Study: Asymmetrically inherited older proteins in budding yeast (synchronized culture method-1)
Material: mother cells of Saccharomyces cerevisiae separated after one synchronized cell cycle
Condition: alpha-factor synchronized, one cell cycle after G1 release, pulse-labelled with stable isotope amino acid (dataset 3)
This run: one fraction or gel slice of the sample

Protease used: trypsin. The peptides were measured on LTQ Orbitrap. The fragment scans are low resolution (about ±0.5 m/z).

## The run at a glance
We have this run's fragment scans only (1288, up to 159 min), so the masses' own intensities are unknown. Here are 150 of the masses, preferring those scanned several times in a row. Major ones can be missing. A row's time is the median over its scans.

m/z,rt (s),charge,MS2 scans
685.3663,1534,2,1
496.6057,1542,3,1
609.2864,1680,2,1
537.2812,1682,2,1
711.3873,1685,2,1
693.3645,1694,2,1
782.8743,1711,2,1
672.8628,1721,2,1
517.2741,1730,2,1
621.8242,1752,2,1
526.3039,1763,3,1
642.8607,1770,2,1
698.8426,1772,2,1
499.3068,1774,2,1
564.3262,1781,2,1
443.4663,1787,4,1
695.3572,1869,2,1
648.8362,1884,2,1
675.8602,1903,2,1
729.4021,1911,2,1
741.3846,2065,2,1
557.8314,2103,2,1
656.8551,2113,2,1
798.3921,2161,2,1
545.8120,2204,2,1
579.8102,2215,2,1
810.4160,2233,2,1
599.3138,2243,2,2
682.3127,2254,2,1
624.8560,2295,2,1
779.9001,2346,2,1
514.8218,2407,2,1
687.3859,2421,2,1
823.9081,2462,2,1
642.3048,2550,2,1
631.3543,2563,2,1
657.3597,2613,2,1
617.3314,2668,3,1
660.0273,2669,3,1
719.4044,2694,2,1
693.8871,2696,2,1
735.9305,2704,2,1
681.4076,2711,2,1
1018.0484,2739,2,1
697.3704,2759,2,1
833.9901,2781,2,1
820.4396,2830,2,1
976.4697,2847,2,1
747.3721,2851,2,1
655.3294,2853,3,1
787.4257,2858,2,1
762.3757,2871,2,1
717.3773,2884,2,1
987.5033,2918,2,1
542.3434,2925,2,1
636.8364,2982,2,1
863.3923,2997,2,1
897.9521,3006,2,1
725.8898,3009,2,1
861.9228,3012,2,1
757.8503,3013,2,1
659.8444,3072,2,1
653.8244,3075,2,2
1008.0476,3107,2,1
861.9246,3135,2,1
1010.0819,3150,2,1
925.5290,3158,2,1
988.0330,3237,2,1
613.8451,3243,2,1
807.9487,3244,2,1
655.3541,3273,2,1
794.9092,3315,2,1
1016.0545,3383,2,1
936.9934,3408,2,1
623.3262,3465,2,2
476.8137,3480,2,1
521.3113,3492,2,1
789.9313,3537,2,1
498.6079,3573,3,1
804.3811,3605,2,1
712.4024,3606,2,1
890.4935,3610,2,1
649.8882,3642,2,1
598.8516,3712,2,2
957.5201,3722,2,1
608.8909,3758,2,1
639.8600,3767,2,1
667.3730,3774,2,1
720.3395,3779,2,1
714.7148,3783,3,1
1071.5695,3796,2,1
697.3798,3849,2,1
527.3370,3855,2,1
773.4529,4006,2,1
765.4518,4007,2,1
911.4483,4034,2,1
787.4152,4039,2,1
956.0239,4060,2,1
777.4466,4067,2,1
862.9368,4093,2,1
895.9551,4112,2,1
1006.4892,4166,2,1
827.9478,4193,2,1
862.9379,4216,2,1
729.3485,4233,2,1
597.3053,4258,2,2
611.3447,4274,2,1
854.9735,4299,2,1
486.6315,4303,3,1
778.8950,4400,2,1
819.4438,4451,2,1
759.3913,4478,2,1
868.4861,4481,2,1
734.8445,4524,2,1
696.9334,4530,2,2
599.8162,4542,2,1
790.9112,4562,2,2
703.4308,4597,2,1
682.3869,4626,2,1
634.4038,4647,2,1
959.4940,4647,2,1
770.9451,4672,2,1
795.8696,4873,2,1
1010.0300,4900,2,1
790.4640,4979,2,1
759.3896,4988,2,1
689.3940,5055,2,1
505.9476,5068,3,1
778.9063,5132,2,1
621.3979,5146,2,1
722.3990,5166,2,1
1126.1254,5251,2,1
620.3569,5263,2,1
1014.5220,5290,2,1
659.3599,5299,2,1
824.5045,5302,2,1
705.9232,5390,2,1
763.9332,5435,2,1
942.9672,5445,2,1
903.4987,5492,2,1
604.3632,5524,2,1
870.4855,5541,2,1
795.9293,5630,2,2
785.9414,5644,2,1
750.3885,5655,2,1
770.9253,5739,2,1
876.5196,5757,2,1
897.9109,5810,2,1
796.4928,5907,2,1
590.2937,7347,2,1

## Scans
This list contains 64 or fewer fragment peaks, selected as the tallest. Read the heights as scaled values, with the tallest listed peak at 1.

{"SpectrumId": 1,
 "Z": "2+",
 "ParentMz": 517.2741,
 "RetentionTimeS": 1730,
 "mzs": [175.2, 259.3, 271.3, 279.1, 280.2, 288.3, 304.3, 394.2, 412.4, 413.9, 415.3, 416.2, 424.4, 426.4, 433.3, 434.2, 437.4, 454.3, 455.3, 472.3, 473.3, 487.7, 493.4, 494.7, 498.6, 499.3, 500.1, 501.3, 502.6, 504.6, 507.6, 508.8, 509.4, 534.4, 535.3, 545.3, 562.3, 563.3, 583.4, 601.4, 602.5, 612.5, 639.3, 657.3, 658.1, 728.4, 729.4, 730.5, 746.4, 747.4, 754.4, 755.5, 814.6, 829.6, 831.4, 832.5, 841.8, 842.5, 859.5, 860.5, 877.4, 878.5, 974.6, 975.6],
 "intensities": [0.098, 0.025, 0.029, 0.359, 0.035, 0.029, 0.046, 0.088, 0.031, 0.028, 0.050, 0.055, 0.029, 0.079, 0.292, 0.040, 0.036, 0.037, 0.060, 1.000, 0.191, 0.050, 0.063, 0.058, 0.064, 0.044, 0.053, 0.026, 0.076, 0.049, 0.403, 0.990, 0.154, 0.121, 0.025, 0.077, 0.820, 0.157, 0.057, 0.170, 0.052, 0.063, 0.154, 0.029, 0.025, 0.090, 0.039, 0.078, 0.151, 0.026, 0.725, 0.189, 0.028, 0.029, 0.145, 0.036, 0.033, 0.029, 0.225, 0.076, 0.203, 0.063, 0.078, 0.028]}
Peptide call: RFEEPSLR
Confidence: 0.99
Source protein: Vacuolar protein sorting-associated protein 1 (VPS1, P21576)
Annotated peaks:
175.2 y1
271.3 y2-17
288.3 y2
304.3 b2
415.3 b3-18
416.2 b3-17
433.3 b3
434.2 b3+i
454.3 y4-18
455.3 y4-17
472.3 y4
473.3 y4+i
508.8 parent-18(2+)
545.3 b4-17
562.3 b4
563.3 b4+i
583.4 y5-18
601.4 y5
602.5 y5+i
728.4 b6-18
730.5 y6
746.4 b6
747.4 b6+i
859.5 b7
877.4 y7
878.5 y7+i

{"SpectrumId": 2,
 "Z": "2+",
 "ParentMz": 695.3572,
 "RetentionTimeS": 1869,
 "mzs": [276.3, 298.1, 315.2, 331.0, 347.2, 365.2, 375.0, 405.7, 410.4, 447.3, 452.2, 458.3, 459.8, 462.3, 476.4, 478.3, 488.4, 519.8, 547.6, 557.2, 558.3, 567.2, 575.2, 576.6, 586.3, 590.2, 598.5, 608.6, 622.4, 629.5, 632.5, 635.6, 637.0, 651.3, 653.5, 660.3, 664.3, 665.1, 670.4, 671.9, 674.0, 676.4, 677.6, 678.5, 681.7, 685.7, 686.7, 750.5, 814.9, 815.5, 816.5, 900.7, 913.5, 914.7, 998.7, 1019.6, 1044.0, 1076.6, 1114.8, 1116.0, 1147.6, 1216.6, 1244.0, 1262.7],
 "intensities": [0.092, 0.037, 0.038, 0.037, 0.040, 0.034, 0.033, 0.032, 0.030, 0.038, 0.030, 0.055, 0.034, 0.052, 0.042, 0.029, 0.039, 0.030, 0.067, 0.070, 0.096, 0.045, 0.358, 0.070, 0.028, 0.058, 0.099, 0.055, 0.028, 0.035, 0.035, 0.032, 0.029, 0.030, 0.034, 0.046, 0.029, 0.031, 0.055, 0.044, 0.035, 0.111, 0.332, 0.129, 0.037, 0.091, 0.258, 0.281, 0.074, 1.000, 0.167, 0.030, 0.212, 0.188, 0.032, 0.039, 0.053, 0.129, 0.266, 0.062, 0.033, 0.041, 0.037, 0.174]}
Peptide call: FQAEVPQQSTVR
Confidence: 0.99
Source protein: Morphogenesis-related protein MSB1 (MSB1, P21339)
Annotated peaks:
276.3 b2
347.2 b3
458.3 b4-18
462.3 y4
476.4 b4
558.3 b5-17
575.2 b5
686.7 parent-18(2+)
815.5 y7
816.5 y7+i
1114.8 y10
1116.0 y10+i

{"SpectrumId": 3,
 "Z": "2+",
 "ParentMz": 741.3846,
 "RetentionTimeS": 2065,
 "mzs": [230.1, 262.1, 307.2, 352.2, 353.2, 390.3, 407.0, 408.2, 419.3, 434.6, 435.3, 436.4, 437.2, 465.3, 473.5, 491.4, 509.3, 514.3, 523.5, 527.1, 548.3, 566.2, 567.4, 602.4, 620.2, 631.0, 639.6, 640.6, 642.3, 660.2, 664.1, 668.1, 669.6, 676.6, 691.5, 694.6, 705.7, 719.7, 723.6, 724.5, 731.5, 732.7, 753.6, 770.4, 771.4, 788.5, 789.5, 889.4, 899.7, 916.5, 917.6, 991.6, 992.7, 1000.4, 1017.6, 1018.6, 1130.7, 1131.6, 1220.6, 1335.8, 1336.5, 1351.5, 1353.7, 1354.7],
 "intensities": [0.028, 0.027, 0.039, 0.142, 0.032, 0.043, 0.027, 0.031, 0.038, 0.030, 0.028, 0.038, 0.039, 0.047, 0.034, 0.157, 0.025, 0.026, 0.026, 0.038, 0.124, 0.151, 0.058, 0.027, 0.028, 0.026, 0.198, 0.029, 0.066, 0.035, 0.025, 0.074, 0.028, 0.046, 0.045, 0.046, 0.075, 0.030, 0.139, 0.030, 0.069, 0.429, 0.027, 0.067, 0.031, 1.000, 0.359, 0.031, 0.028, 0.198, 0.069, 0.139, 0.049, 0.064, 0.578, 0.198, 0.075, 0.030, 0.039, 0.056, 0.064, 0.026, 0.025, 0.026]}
Peptide call: FGFITKPAETQDK
Confidence: 0.99
Source protein: 5'-3' exoribonuclease 1 (XRN1, P22147)
Annotated peaks:
262.1 y2
352.2 b3
353.2 b3+i
390.3 y3
437.2 a4
465.3 b4
491.4 y4
509.3 y9(2+)
548.3 b5-18
566.2 b5 or y10(2+)
620.2 y5
639.6 y11(2+)
691.5 y6
694.6 b6
732.7 parent-18(2+)
770.4 y7-18
788.5 y7
789.5 y7+i
916.5 y8
917.6 y8+i
991.6 b9
992.7 b9+i
1017.6 y9
1018.6 y9+i
1130.7 y10
1131.6 y10+i
1220.6 b11
1335.8 b12

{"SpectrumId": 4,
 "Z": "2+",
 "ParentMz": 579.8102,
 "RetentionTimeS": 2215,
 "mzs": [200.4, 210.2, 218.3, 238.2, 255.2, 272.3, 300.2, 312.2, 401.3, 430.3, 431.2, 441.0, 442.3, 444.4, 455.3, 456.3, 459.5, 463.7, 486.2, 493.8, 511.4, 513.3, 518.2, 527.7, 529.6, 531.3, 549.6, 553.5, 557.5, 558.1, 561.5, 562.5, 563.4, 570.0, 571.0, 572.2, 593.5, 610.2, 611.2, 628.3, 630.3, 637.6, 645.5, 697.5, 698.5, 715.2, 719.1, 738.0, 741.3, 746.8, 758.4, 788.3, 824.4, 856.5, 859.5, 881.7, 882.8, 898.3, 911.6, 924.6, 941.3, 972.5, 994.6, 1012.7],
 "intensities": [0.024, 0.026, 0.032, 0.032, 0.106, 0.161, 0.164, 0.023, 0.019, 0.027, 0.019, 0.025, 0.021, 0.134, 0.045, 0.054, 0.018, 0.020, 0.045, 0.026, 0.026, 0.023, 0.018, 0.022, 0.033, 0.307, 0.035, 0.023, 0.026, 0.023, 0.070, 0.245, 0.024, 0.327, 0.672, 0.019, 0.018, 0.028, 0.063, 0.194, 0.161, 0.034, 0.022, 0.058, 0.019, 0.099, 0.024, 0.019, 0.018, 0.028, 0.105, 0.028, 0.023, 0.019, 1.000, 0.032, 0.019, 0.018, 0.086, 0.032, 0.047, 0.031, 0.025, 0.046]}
Peptide call: WITQVSPEAK
Confidence: 0.99
Source protein: Importin subunit beta-1 (KAP95, Q06142)
Annotated peaks:
218.3 y2
272.3 a2
300.2 b2
430.3 y8(2+)
444.4 y4
513.3 y5-18
531.3 y5
571.0 parent-18(2+)
610.2 b5-18
628.3 b5
630.3 y6
715.2 b6
758.4 y7
859.5 y8
941.3 b8
972.5 y9
994.6 b9-18
1012.7 b9

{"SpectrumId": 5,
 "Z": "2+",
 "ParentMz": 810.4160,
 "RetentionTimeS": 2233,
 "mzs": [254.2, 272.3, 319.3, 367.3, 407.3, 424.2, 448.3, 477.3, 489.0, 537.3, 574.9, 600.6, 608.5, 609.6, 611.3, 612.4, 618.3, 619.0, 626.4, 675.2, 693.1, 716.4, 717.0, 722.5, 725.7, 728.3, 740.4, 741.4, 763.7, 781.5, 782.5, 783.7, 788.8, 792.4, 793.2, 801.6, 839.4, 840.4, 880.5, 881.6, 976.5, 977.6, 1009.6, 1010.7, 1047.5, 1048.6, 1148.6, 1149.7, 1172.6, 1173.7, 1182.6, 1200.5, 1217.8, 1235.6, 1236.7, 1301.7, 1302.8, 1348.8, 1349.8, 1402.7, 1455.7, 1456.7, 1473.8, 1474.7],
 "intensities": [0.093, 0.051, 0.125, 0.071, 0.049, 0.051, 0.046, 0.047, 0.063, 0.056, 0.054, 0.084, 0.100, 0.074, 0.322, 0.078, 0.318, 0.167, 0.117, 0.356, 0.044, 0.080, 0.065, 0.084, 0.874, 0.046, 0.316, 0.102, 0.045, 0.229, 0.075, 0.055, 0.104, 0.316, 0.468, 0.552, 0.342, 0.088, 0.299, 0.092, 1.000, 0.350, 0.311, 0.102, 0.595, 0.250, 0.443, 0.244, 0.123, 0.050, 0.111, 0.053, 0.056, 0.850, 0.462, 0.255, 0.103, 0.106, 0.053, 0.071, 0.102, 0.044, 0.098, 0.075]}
Peptide call: GITISTAHVEYETAK
Confidence: 0.99
Source protein: Elongation factor Tu, mitochondrial (TUF1, P02992)
Annotated peaks:
254.2 b3-18
272.3 b3
319.3 y3
367.3 b4-18
448.3 y4
489.0 y8(2+)
574.9 y10(2+)
611.3 y5
612.4 y5+i
618.3 y11(2+)
626.4 b7-18
675.2 y12(2+)
716.4 y13-18(2+)
722.5 y6-18
725.7 y13(2+)
740.4 y6
741.4 y6+i
781.5 b8
782.5 b8+i
801.6 parent-18(2+)
839.4 y7
840.4 y7+i
880.5 b9
881.6 b9+i
976.5 y8
977.6 y8+i
1009.6 b10
1010.7 b10+i
1047.5 y9
1048.6 y9+i
1148.6 y10
1149.7 y10+i
1172.6 b11
1173.7 b11+i
1235.6 y11
1236.7 y11+i
1301.7 b12
1302.8 b12+i
1348.8 y12
1349.8 y12+i
1402.7 b13
1455.7 b14-18
1456.7 b14-18+i
1473.8 b14
1474.7 b14+i

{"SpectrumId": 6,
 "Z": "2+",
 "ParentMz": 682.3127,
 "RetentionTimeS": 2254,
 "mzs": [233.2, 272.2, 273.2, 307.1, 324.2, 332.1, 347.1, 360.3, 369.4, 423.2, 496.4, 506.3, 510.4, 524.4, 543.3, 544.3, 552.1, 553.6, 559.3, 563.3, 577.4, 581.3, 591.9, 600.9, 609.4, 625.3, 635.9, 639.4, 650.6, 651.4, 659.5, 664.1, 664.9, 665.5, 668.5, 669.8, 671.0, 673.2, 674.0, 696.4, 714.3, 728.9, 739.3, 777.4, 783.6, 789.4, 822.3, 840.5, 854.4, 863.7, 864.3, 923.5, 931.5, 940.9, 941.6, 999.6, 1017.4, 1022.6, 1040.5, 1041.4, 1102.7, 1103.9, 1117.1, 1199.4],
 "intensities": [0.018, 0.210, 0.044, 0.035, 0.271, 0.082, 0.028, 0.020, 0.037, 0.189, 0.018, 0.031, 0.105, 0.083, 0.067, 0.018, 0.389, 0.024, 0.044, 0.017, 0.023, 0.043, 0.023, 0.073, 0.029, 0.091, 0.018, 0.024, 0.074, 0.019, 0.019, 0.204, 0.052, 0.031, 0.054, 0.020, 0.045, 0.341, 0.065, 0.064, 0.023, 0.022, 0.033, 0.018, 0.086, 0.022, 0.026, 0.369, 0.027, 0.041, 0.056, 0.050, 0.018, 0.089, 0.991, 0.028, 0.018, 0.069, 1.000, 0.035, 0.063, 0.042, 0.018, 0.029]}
Peptide call: YC(cam)VTGSADYSIK
Confidence: 0.99
Source protein: Eukaryotic translation initiation factor 3 subunit I (TIF34, P40217)
Annotated peaks:
324.2 b2
423.2 b3
506.3 b4-18
510.4 y4
524.4 b4
563.3 b5-18
581.3 b5
600.9 y11(2+)
625.3 y5
673.2 parent-18(2+)
696.4 y6
739.3 b7
783.6 y7
840.5 y8
854.4 b8
923.5 y9-18
941.6 y9
999.6 b9-18
1022.6 y10-18
1040.5 y10
1041.4 y10+i

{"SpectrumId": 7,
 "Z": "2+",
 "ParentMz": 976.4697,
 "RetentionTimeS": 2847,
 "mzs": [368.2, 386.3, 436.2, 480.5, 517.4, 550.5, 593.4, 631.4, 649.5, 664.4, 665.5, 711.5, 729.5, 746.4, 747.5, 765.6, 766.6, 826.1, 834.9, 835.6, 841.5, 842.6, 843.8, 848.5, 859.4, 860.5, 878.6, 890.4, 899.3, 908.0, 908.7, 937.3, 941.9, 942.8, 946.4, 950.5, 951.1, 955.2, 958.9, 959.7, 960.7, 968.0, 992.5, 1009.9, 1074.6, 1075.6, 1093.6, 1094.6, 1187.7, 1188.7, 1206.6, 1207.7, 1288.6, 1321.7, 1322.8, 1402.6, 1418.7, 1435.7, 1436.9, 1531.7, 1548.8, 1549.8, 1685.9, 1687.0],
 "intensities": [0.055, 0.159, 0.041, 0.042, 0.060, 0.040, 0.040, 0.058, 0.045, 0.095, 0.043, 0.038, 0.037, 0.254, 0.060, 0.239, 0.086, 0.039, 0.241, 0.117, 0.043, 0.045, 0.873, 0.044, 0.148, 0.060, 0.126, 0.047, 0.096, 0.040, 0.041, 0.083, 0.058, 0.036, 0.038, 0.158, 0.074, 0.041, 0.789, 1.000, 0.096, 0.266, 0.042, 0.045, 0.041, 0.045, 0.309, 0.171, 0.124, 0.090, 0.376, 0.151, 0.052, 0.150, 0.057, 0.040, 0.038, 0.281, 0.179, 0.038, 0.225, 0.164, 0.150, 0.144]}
Peptide call: HEHLNDITNLTNNFGGR
Confidence: 0.99
Source protein: Acetolactate synthase small subunit, mitochondrial (ILV6, P25605)
Annotated peaks:
386.3 b3-18
436.2 y4
517.4 b4
550.5 y5
631.4 b5
664.4 y6
665.5 y6+i
729.5 b6-17
746.4 b6
765.6 y7
766.6 y7+i
841.5 b7-18
842.6 b7-17
843.8 y15(2+)
859.4 b7
878.6 y8
908.0 y16(2+)
992.5 y9
1074.6 b9
1075.6 y10-18
1093.6 y10
1094.6 y10+i
1187.7 b10
1206.6 y11
1207.7 y11+i
1288.6 b11
1321.7 y12
1322.8 y12+i
1402.6 b12
1418.7 y13-17
1435.7 y13
1436.9 y13+i
1531.7 y14-17
1548.8 y14
1549.8 y14+i
1685.9 y15
1687.0 y15+i

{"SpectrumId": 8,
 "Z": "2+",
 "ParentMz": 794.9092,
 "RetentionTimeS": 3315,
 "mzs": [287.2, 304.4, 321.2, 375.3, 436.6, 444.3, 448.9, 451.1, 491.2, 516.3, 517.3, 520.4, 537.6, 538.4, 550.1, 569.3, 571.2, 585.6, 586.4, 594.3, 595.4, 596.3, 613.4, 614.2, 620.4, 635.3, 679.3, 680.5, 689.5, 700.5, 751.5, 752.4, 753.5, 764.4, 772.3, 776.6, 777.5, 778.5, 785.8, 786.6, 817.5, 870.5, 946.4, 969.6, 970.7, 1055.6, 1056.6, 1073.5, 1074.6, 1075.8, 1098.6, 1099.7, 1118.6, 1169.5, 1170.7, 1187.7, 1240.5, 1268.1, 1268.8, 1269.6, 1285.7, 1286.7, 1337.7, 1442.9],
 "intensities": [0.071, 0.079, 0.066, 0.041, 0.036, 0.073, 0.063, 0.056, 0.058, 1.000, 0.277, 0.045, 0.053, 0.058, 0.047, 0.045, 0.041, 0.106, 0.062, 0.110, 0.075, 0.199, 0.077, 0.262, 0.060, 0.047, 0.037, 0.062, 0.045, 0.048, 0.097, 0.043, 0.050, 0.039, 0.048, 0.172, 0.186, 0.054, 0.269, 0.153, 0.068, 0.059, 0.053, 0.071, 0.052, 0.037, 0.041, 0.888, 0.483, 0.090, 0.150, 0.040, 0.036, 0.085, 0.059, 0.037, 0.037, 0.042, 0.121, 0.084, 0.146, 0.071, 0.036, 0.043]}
Peptide call: FRPDPAWVEAVSSK
Confidence: 0.99
Source protein: Eukaryotic initiation factor 4F subunit p130 (TIF4632, P39936)
Annotated peaks:
287.2 b2-17
321.2 y3
491.2 y5
516.3 b4
517.3 b4+i
537.6 y10(2+)
585.6 b10(2+) or a5
596.3 b5-17
613.4 b5
620.4 y6
785.8 parent-18(2+)
870.5 b7
969.6 b8
970.7 b8+i
1055.6 y10-18
1056.6 y10-17
1073.5 y10
1074.6 y10+i
1098.6 b9
1099.7 b9+i
1169.5 b10
1268.8 b11
1269.6 b11+i
1285.7 y12
1286.7 y12+i
1337.7 b12-18
1442.9 b13

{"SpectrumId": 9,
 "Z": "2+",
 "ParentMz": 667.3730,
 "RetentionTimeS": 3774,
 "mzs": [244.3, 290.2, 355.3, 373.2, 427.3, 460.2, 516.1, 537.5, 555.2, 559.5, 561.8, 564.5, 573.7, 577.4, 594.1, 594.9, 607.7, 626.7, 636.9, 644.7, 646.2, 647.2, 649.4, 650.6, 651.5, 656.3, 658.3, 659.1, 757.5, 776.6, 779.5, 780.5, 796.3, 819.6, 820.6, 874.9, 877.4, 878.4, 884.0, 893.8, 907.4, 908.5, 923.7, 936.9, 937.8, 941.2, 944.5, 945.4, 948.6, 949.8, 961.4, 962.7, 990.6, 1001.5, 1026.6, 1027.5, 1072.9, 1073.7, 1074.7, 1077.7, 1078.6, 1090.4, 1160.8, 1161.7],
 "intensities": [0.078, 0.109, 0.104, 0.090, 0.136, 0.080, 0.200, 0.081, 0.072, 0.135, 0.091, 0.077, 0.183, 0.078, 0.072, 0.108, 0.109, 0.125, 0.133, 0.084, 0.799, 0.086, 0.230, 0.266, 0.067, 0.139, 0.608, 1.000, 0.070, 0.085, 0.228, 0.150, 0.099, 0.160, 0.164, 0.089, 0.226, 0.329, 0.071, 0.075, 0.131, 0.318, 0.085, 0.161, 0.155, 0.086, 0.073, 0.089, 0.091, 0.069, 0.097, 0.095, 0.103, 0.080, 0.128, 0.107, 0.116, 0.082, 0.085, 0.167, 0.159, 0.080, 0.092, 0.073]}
Peptide call: MIKVDTSDALLK
Confidence: 0.90
Source protein: Putative uncharacterized protein YNL120C (YNL120C, P53922)
Annotated peaks:
355.3 b3-18 or y3-18
373.2 b3 or y3
427.3 y4-17
559.5 y5
646.2 y6
647.2 y6+i
658.3 parent-18(2+)
757.5 b7-18
961.4 b9 or y9
1074.7 b10

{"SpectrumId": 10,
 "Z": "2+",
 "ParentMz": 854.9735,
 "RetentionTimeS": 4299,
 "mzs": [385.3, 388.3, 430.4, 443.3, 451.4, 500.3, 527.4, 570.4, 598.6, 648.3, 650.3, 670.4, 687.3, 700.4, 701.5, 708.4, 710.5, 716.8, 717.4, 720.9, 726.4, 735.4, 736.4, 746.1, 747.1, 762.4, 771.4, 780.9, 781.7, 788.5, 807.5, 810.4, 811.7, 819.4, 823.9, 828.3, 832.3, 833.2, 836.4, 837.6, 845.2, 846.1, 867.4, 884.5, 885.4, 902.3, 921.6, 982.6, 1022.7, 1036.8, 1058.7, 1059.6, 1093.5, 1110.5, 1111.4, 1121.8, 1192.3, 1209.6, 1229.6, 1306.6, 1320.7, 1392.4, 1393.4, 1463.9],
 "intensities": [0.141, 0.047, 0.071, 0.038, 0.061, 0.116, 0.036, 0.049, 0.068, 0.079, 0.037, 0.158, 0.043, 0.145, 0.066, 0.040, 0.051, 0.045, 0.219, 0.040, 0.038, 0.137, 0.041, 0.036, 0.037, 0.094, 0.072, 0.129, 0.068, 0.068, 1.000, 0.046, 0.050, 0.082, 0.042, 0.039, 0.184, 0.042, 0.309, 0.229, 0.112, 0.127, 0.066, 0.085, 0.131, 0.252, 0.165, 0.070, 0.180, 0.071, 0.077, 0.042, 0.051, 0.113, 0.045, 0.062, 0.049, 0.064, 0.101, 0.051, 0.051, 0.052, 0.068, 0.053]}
Peptide call: QLFAQVTNPPIDPIR
Confidence: 0.99
Source protein: Glutamate synthase [NADH] (GLT1, Q12680)
Annotated peaks:
385.3 y3
443.3 b4-17
500.3 y4
570.4 b5-18
670.4 b6-17
687.3 b6
710.5 y6
771.4 b7-17
788.5 b7
807.5 y7
846.1 parent-18(2+)
884.5 b8-18
885.4 b8-17
921.6 y8
982.6 b9-17
1022.7 y9
1121.8 y10
1209.6 b11

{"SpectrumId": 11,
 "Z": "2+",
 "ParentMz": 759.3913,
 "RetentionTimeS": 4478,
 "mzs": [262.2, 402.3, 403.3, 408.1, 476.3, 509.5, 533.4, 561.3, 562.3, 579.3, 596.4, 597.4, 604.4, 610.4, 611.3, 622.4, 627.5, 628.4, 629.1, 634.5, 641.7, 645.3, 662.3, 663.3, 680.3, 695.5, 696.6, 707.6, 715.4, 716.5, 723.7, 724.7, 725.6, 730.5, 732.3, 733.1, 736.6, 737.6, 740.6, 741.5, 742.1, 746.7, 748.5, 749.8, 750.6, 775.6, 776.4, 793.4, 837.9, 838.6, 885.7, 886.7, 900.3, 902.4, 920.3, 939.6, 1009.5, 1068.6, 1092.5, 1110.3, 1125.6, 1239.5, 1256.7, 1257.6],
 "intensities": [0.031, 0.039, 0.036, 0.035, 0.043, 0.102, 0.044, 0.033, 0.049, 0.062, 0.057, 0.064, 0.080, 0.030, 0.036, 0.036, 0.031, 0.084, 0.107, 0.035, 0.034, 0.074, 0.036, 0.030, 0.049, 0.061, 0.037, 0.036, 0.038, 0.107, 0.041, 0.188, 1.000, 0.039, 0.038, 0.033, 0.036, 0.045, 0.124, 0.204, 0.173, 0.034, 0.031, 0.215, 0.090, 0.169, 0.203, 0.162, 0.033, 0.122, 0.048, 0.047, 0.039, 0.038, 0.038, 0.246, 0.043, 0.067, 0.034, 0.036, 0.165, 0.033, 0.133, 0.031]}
Peptide call: FNMGETIPLTFNK(+6)
Confidence: 0.99
Source protein: Aldehyde dehydrogenase [NAD(P)+] 2 (ALD3, P54114)
Annotated peaks:
262.2 b2
561.3 b5-18
562.3 b5-17
579.3 b5
610.4 y5-18
611.3 y5-17
628.4 y5
629.1 y11(2+)
662.3 b6-18
680.3 b6
725.6 y6
776.4 b7-17
793.4 b7
838.6 y7
939.6 y8
1068.6 y9
1125.6 y10
1256.7 y11
1257.6 y11+i

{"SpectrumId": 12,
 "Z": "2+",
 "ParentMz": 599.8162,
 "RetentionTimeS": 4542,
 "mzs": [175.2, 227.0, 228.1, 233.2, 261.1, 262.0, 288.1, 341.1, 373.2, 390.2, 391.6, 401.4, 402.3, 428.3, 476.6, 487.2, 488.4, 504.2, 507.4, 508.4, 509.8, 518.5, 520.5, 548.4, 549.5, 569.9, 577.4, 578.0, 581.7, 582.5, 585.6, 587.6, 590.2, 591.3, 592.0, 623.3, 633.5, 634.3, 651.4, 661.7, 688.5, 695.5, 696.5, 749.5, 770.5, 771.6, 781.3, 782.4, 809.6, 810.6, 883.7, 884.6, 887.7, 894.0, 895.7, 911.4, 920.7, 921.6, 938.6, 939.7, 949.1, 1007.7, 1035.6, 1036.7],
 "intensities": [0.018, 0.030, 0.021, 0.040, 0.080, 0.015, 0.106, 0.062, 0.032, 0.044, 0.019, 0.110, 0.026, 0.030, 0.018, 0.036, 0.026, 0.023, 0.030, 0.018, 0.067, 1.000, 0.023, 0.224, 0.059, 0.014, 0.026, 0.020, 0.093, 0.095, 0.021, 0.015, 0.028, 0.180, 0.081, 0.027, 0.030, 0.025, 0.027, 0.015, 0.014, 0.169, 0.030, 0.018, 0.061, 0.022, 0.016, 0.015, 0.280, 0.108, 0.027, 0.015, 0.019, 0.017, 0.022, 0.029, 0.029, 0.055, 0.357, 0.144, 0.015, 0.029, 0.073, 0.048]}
Peptide call: YPENFFLLR
Confidence: 0.65
Next best: YPENFFILR [0.35]
These differ only by I and L, which have the same mass.
Source protein: Serine/threonine-protein phosphatase PP1-2 (GLC7, P32598) (or a close relative)
Annotated peaks, assuming the first:
175.2 y1
233.2 a2
261.1 b2
288.1 y2
373.2 b3-17
390.2 b3
401.4 y3
402.3 y3+i
487.2 b4-17
504.2 b4
518.5 y8(2+)
548.4 y4
549.5 y4+i
651.4 b5
695.5 y5
696.5 y5+i
770.5 a6
809.6 y6
810.6 y6+i
911.4 b7
921.6 y7-17
938.6 y7
939.7 y7+i
1035.6 y8
1036.7 y8+i

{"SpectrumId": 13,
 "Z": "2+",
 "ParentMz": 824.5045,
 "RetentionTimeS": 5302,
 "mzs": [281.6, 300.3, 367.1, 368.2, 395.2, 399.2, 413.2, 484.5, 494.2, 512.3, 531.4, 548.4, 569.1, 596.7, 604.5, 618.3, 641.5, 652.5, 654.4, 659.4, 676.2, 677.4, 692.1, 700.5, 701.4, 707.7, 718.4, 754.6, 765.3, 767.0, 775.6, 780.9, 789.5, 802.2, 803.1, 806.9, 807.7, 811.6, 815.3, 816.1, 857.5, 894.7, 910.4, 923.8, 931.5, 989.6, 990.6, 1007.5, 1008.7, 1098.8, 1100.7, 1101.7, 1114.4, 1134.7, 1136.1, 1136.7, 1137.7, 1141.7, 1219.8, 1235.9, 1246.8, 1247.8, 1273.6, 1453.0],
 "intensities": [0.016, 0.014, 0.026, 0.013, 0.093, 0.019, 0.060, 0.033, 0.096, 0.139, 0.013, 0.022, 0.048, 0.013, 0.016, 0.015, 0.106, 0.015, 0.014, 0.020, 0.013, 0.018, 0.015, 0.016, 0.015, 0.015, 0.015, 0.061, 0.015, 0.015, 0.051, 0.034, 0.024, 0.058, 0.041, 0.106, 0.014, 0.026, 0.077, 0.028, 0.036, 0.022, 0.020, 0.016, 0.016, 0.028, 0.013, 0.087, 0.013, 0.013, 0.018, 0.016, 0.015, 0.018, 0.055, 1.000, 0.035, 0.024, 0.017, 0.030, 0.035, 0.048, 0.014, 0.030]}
Peptide call: LVSLVPEGVIPVANLK
Confidence: 0.90
Source protein: Golgi to ER traffic protein 2 (GET2, P40056)
Annotated peaks:
395.2 b4-18
413.2 b4
484.5 a5
494.2 b5-18
512.3 b5
569.1 y11(2+)
641.5 y6
754.6 y7
894.7 b9
989.6 b10-18
990.6 b10-18+i
1007.5 b10
1008.7 b10+i
1136.7 y11
1137.7 y11+i
1235.9 y12
1246.8 a13

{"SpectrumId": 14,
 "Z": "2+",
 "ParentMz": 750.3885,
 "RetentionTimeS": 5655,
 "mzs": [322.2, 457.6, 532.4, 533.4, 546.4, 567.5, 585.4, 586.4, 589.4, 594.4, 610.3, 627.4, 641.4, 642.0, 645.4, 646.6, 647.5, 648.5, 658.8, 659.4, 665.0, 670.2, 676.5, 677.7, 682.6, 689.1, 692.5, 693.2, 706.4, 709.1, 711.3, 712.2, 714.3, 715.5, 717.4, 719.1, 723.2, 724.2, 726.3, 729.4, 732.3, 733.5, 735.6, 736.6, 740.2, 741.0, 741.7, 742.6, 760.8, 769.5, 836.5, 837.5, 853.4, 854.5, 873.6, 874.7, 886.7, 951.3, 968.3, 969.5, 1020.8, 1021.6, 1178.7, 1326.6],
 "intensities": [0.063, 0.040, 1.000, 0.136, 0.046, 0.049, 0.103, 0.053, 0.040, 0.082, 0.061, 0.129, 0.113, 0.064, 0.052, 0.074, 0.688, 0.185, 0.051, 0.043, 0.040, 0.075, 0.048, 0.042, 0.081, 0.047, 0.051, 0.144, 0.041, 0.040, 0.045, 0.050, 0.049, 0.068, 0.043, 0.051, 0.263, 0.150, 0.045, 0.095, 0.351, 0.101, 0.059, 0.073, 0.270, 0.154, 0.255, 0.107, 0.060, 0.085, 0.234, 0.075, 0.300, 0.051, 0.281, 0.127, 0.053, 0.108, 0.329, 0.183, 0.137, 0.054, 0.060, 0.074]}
Peptide call: AFNM(ox)FILDPIFR
Confidence: 0.99
Source protein: Elongation factor 2 (EFT1, P32324)
Annotated peaks:
322.2 y2
532.4 y4
533.4 y4+i
610.3 b5-17
627.4 b5
641.4 y10(2+)
647.5 y5
648.5 y5+i
740.2 b6
741.7 parent-18(2+)
836.5 b7-17
837.5 b7-17+i
853.4 b7
854.5 b7+i
873.6 y7
874.7 y7+i
968.3 b8
969.5 b8+i
1020.8 y8
1021.6 y8+i
1178.7 b10

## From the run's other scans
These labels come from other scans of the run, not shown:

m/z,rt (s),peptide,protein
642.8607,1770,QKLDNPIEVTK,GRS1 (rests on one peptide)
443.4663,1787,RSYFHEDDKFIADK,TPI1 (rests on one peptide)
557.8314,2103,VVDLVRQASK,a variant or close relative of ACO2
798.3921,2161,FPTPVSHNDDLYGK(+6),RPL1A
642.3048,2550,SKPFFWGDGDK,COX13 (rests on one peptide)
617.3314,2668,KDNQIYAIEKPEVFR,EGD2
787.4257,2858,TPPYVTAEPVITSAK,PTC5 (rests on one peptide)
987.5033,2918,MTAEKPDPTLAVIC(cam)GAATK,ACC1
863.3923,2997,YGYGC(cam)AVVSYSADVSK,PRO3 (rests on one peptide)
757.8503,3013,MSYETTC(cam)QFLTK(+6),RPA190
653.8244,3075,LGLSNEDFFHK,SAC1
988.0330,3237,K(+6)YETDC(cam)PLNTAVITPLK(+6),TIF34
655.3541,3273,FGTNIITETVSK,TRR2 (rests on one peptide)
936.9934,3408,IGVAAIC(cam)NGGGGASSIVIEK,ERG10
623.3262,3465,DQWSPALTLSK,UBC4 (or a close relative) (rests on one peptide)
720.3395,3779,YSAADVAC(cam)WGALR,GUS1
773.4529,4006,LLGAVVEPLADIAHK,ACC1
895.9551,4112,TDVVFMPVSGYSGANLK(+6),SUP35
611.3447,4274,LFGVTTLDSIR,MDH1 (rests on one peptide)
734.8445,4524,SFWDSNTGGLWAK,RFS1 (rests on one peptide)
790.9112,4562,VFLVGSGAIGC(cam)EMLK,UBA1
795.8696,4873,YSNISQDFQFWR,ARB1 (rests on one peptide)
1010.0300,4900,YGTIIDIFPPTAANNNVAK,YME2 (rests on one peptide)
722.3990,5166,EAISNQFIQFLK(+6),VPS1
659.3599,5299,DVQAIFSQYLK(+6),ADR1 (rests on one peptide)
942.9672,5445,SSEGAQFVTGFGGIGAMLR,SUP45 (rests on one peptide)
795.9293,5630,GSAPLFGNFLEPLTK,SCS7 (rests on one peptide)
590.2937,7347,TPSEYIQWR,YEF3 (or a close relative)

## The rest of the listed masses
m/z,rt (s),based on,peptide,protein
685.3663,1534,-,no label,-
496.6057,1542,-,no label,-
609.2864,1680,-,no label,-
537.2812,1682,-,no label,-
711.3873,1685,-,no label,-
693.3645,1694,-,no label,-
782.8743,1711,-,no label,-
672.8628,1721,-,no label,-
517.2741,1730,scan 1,RFEEPSLR,VPS1
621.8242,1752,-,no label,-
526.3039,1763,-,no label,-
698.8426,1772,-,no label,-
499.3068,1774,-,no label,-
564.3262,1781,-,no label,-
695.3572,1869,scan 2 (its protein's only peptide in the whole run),FQAEVPQQSTVR,MSB1 (rests on one peptide)
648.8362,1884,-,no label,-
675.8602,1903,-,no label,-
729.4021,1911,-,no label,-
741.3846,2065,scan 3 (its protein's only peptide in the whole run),FGFITKPAETQDK,XRN1 (rests on one peptide)
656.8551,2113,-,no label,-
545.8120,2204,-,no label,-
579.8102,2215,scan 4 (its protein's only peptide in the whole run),WITQVSPEAK,KAP95 (rests on one peptide)
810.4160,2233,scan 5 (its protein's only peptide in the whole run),GITISTAHVEYETAK,TUF1 (rests on one peptide)
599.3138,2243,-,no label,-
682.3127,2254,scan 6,YC(cam)VTGSADYSIK,TIF34
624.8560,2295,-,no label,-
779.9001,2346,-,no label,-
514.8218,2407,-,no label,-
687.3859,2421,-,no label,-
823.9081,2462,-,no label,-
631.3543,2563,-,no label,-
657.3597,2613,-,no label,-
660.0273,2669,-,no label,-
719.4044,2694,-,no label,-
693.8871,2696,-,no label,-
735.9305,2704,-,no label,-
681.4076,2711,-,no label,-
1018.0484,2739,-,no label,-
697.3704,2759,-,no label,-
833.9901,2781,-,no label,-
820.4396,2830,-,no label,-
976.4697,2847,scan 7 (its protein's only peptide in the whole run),HEHLNDITNLTNNFGGR,ILV6 (rests on one peptide)
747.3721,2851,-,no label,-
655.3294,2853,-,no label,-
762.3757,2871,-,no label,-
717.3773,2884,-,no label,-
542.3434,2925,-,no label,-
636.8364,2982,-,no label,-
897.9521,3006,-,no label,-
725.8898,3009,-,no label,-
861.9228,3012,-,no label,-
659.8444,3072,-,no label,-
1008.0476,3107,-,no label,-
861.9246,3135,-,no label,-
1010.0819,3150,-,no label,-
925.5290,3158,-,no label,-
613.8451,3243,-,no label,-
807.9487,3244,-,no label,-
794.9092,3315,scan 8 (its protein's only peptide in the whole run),FRPDPAWVEAVSSK,TIF4632 (rests on one peptide)
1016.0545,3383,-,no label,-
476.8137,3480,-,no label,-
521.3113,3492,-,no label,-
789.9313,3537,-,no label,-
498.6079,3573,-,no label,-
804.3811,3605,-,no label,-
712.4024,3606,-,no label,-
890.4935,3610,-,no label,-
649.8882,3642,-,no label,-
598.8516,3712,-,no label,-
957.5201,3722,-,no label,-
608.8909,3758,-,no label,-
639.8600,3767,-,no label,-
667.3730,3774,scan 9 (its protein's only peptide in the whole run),MIKVDTSDALLK,YNL120C (rests on one peptide)
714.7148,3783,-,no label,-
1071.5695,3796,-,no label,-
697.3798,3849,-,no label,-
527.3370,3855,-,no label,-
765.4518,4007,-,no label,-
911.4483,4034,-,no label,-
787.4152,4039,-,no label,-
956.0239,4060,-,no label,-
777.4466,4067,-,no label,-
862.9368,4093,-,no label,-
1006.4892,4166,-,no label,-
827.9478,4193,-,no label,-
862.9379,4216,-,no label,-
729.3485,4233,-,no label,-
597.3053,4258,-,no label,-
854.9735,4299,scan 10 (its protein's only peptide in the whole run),QLFAQVTNPPIDPIR,GLT1 (rests on one peptide)
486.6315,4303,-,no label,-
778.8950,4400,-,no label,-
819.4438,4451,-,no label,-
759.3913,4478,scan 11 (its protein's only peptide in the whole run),FNMGETIPLTFNK(+6),ALD3 (rests on one peptide)
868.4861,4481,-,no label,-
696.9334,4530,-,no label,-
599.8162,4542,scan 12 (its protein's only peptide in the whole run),YPENFFLLR (I or L uncertain),GLC7 (or a close relative) (rests on one peptide)
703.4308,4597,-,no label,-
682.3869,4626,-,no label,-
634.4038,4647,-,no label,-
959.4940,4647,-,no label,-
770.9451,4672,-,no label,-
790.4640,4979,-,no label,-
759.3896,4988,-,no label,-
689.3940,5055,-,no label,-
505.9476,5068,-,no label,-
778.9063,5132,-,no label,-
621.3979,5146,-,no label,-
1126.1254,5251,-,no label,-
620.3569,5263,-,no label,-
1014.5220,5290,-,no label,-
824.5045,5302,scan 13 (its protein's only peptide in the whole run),LVSLVPEGVIPVANLK,GET2 (rests on one peptide)
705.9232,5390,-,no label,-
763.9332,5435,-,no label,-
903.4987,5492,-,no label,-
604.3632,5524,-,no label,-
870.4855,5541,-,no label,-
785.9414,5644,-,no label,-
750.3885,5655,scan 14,AFNM(ox)FILDPIFR,EFT1
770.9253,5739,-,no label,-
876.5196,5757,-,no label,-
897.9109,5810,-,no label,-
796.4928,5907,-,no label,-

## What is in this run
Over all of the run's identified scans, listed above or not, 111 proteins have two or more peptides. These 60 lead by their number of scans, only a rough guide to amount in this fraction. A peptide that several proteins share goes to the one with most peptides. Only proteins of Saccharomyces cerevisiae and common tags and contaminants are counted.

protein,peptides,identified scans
"Enolase 2 (ENO2, P00925) (or a close relative)",3,32
"Phosphoglycerate kinase (PGK1, P00560)",3,30
"Heat shock protein SSA1 (SSA1, P10591)",7,22
"Large ribosomal subunit protein uL22A (RPL17A, P05740)",2,21
"Large ribosomal subunit protein uL29A (RPL35A, P0CX84)",3,11
"Pyruvate kinase 1 (CDC19, P00549)",5,10
"Fructose-bisphosphate aldolase (FBA1, P14540)",5,8
"Ribosome-associated molecular chaperone SSB2 (SSB2, P40150)",4,8
"Keratin, type II cytoskeletal 1 (KRT1, P04264, Homo sapiens), a common contaminant",5,7
"Glucose-6-phosphate isomerase (PGI1, P12709)",4,7
"Pyruvate decarboxylase isozyme 1 (PDC1, P06169)",3,7
"Multifunctional protein URA2 (URA2, P07259)",6,6
"Cystathionine beta-synthase (CYS4, P32582)",5,6
"Elongation factor 2 (EFT1, P32324)",5,6
"ATP-dependent molecular chaperone HSC82 (HSC82, P15108) (or a close relative)",4,6
"Peroxiredoxin AHP1 (AHP1, P38013)",3,6
"Large ribosomal subunit protein uL14A (RPL23A, P0CX41)",2,6
"Acetyl-CoA carboxylase (ACC1, Q00955)",5,5
"ATP-dependent 6-phosphofructokinase subunit beta (PFK2, P16862)",5,5
"3-isopropylmalate dehydratase (LEU1, P07264)",4,5
"Phosphatidylinositol-3-phosphatase SAC1 (SAC1, P32368)",4,5
"Ketol-acid reductoisomerase, mitochondrial (ILV5, P06168)",4,5
"Leucine--tRNA ligase, cytoplasmic (CDC60, P26637)",4,5
"Elongation factor 1-alpha (TEF1, P02994)",3,5
"Adenosylhomocysteinase (SAH1, P39954)",3,5
"Large ribosomal subunit protein uL1A (RPL1A, P0CX43)",2,5
"Fatty acid synthase subunit alpha (FAS2, P19097)",4,4
"Lysine--tRNA ligase, cytoplasmic (KRS1, P15180)",4,4
"Import motor subunit, mitochondrial (SSC1, P0CS90)",4,4
"RNA cytidine acetyltransferase (KRE33, P53914)",4,4
"[NU+] prion formation protein 1 (NEW1, Q08972)",4,4
"ATP synthase subunit beta, mitochondrial (ATP2, P00830)",4,4
"Eukaryotic translation initiation factor 3 subunit I (TIF34, P40217)",3,4
"Protein BMH1 (BMH1, P29311)",3,4
"Heat shock protein homolog SSE1 (SSE1, P32589)",3,4
"ATP-dependent RNA helicase DED1 (DED1, P06634)",3,4
"Protein GVP36 (GVP36, P40531)",3,4
"Threonine dehydratase, mitochondrial (ILV1, P00927)",3,4
"Elongation factor 3A (YEF3, P16521) (or a close relative)",2,4
"Protein disulfide-isomerase (PDI1, P17967)",3,3
"DNA-directed RNA polymerase I subunit RPA190 (RPA190, P10964)",3,3
"Coatomer subunit beta' (SEC27, P41811)",3,3
"Threonine--tRNA ligase, cytoplasmic (THS1, P04801)",3,3
"Heat shock protein 104 (HSP104, P31539)",3,3
"Importin subunit beta-4 (KAP123, P40069)",3,3
"ATP-dependent 6-phosphofructokinase subunit alpha (PFK1, P16861)",3,3
"Large ribosomal subunit protein uL16 (RPL10, P41805)",3,3
"DNA-directed RNA polymerase II subunit RPB2 (RPB2, P08518)",3,3
"Hexokinase-2 (HXK2, P04807)",3,3
"Transketolase 1 (TKL1, P23254)",3,3
"GMP synthase [glutamine-hydrolyzing] (GUA1, P38625)",3,3
"Magnesium-activated aldehyde dehydrogenase, cytosolic (ALD6, P54115)",3,3
"Eukaryotic peptide chain release factor GTP-binding subunit (SUP35, P05453)",2,3
"Homocitrate dehydratase, mitochondrial (ACO2, P39533)",2,3
"S-adenosylmethionine synthase 2 (SAM2, P19358) (or a close relative)",2,3
"Ras-like protein 2 (RAS2, P01120)",2,3
"Large ribosomal subunit protein eL15A (RPL15A, P05748) (or a close relative)",2,3
"Large ribosomal subunit protein eL8A (RPL8A, P17076) (or a close relative)",2,3
"Small ribosomal subunit protein eS21A (RPS21A, P0C0V8) (or a close relative)",2,3
"Large ribosomal subunit protein eL20A (RPL20A, P0CX23)",2,3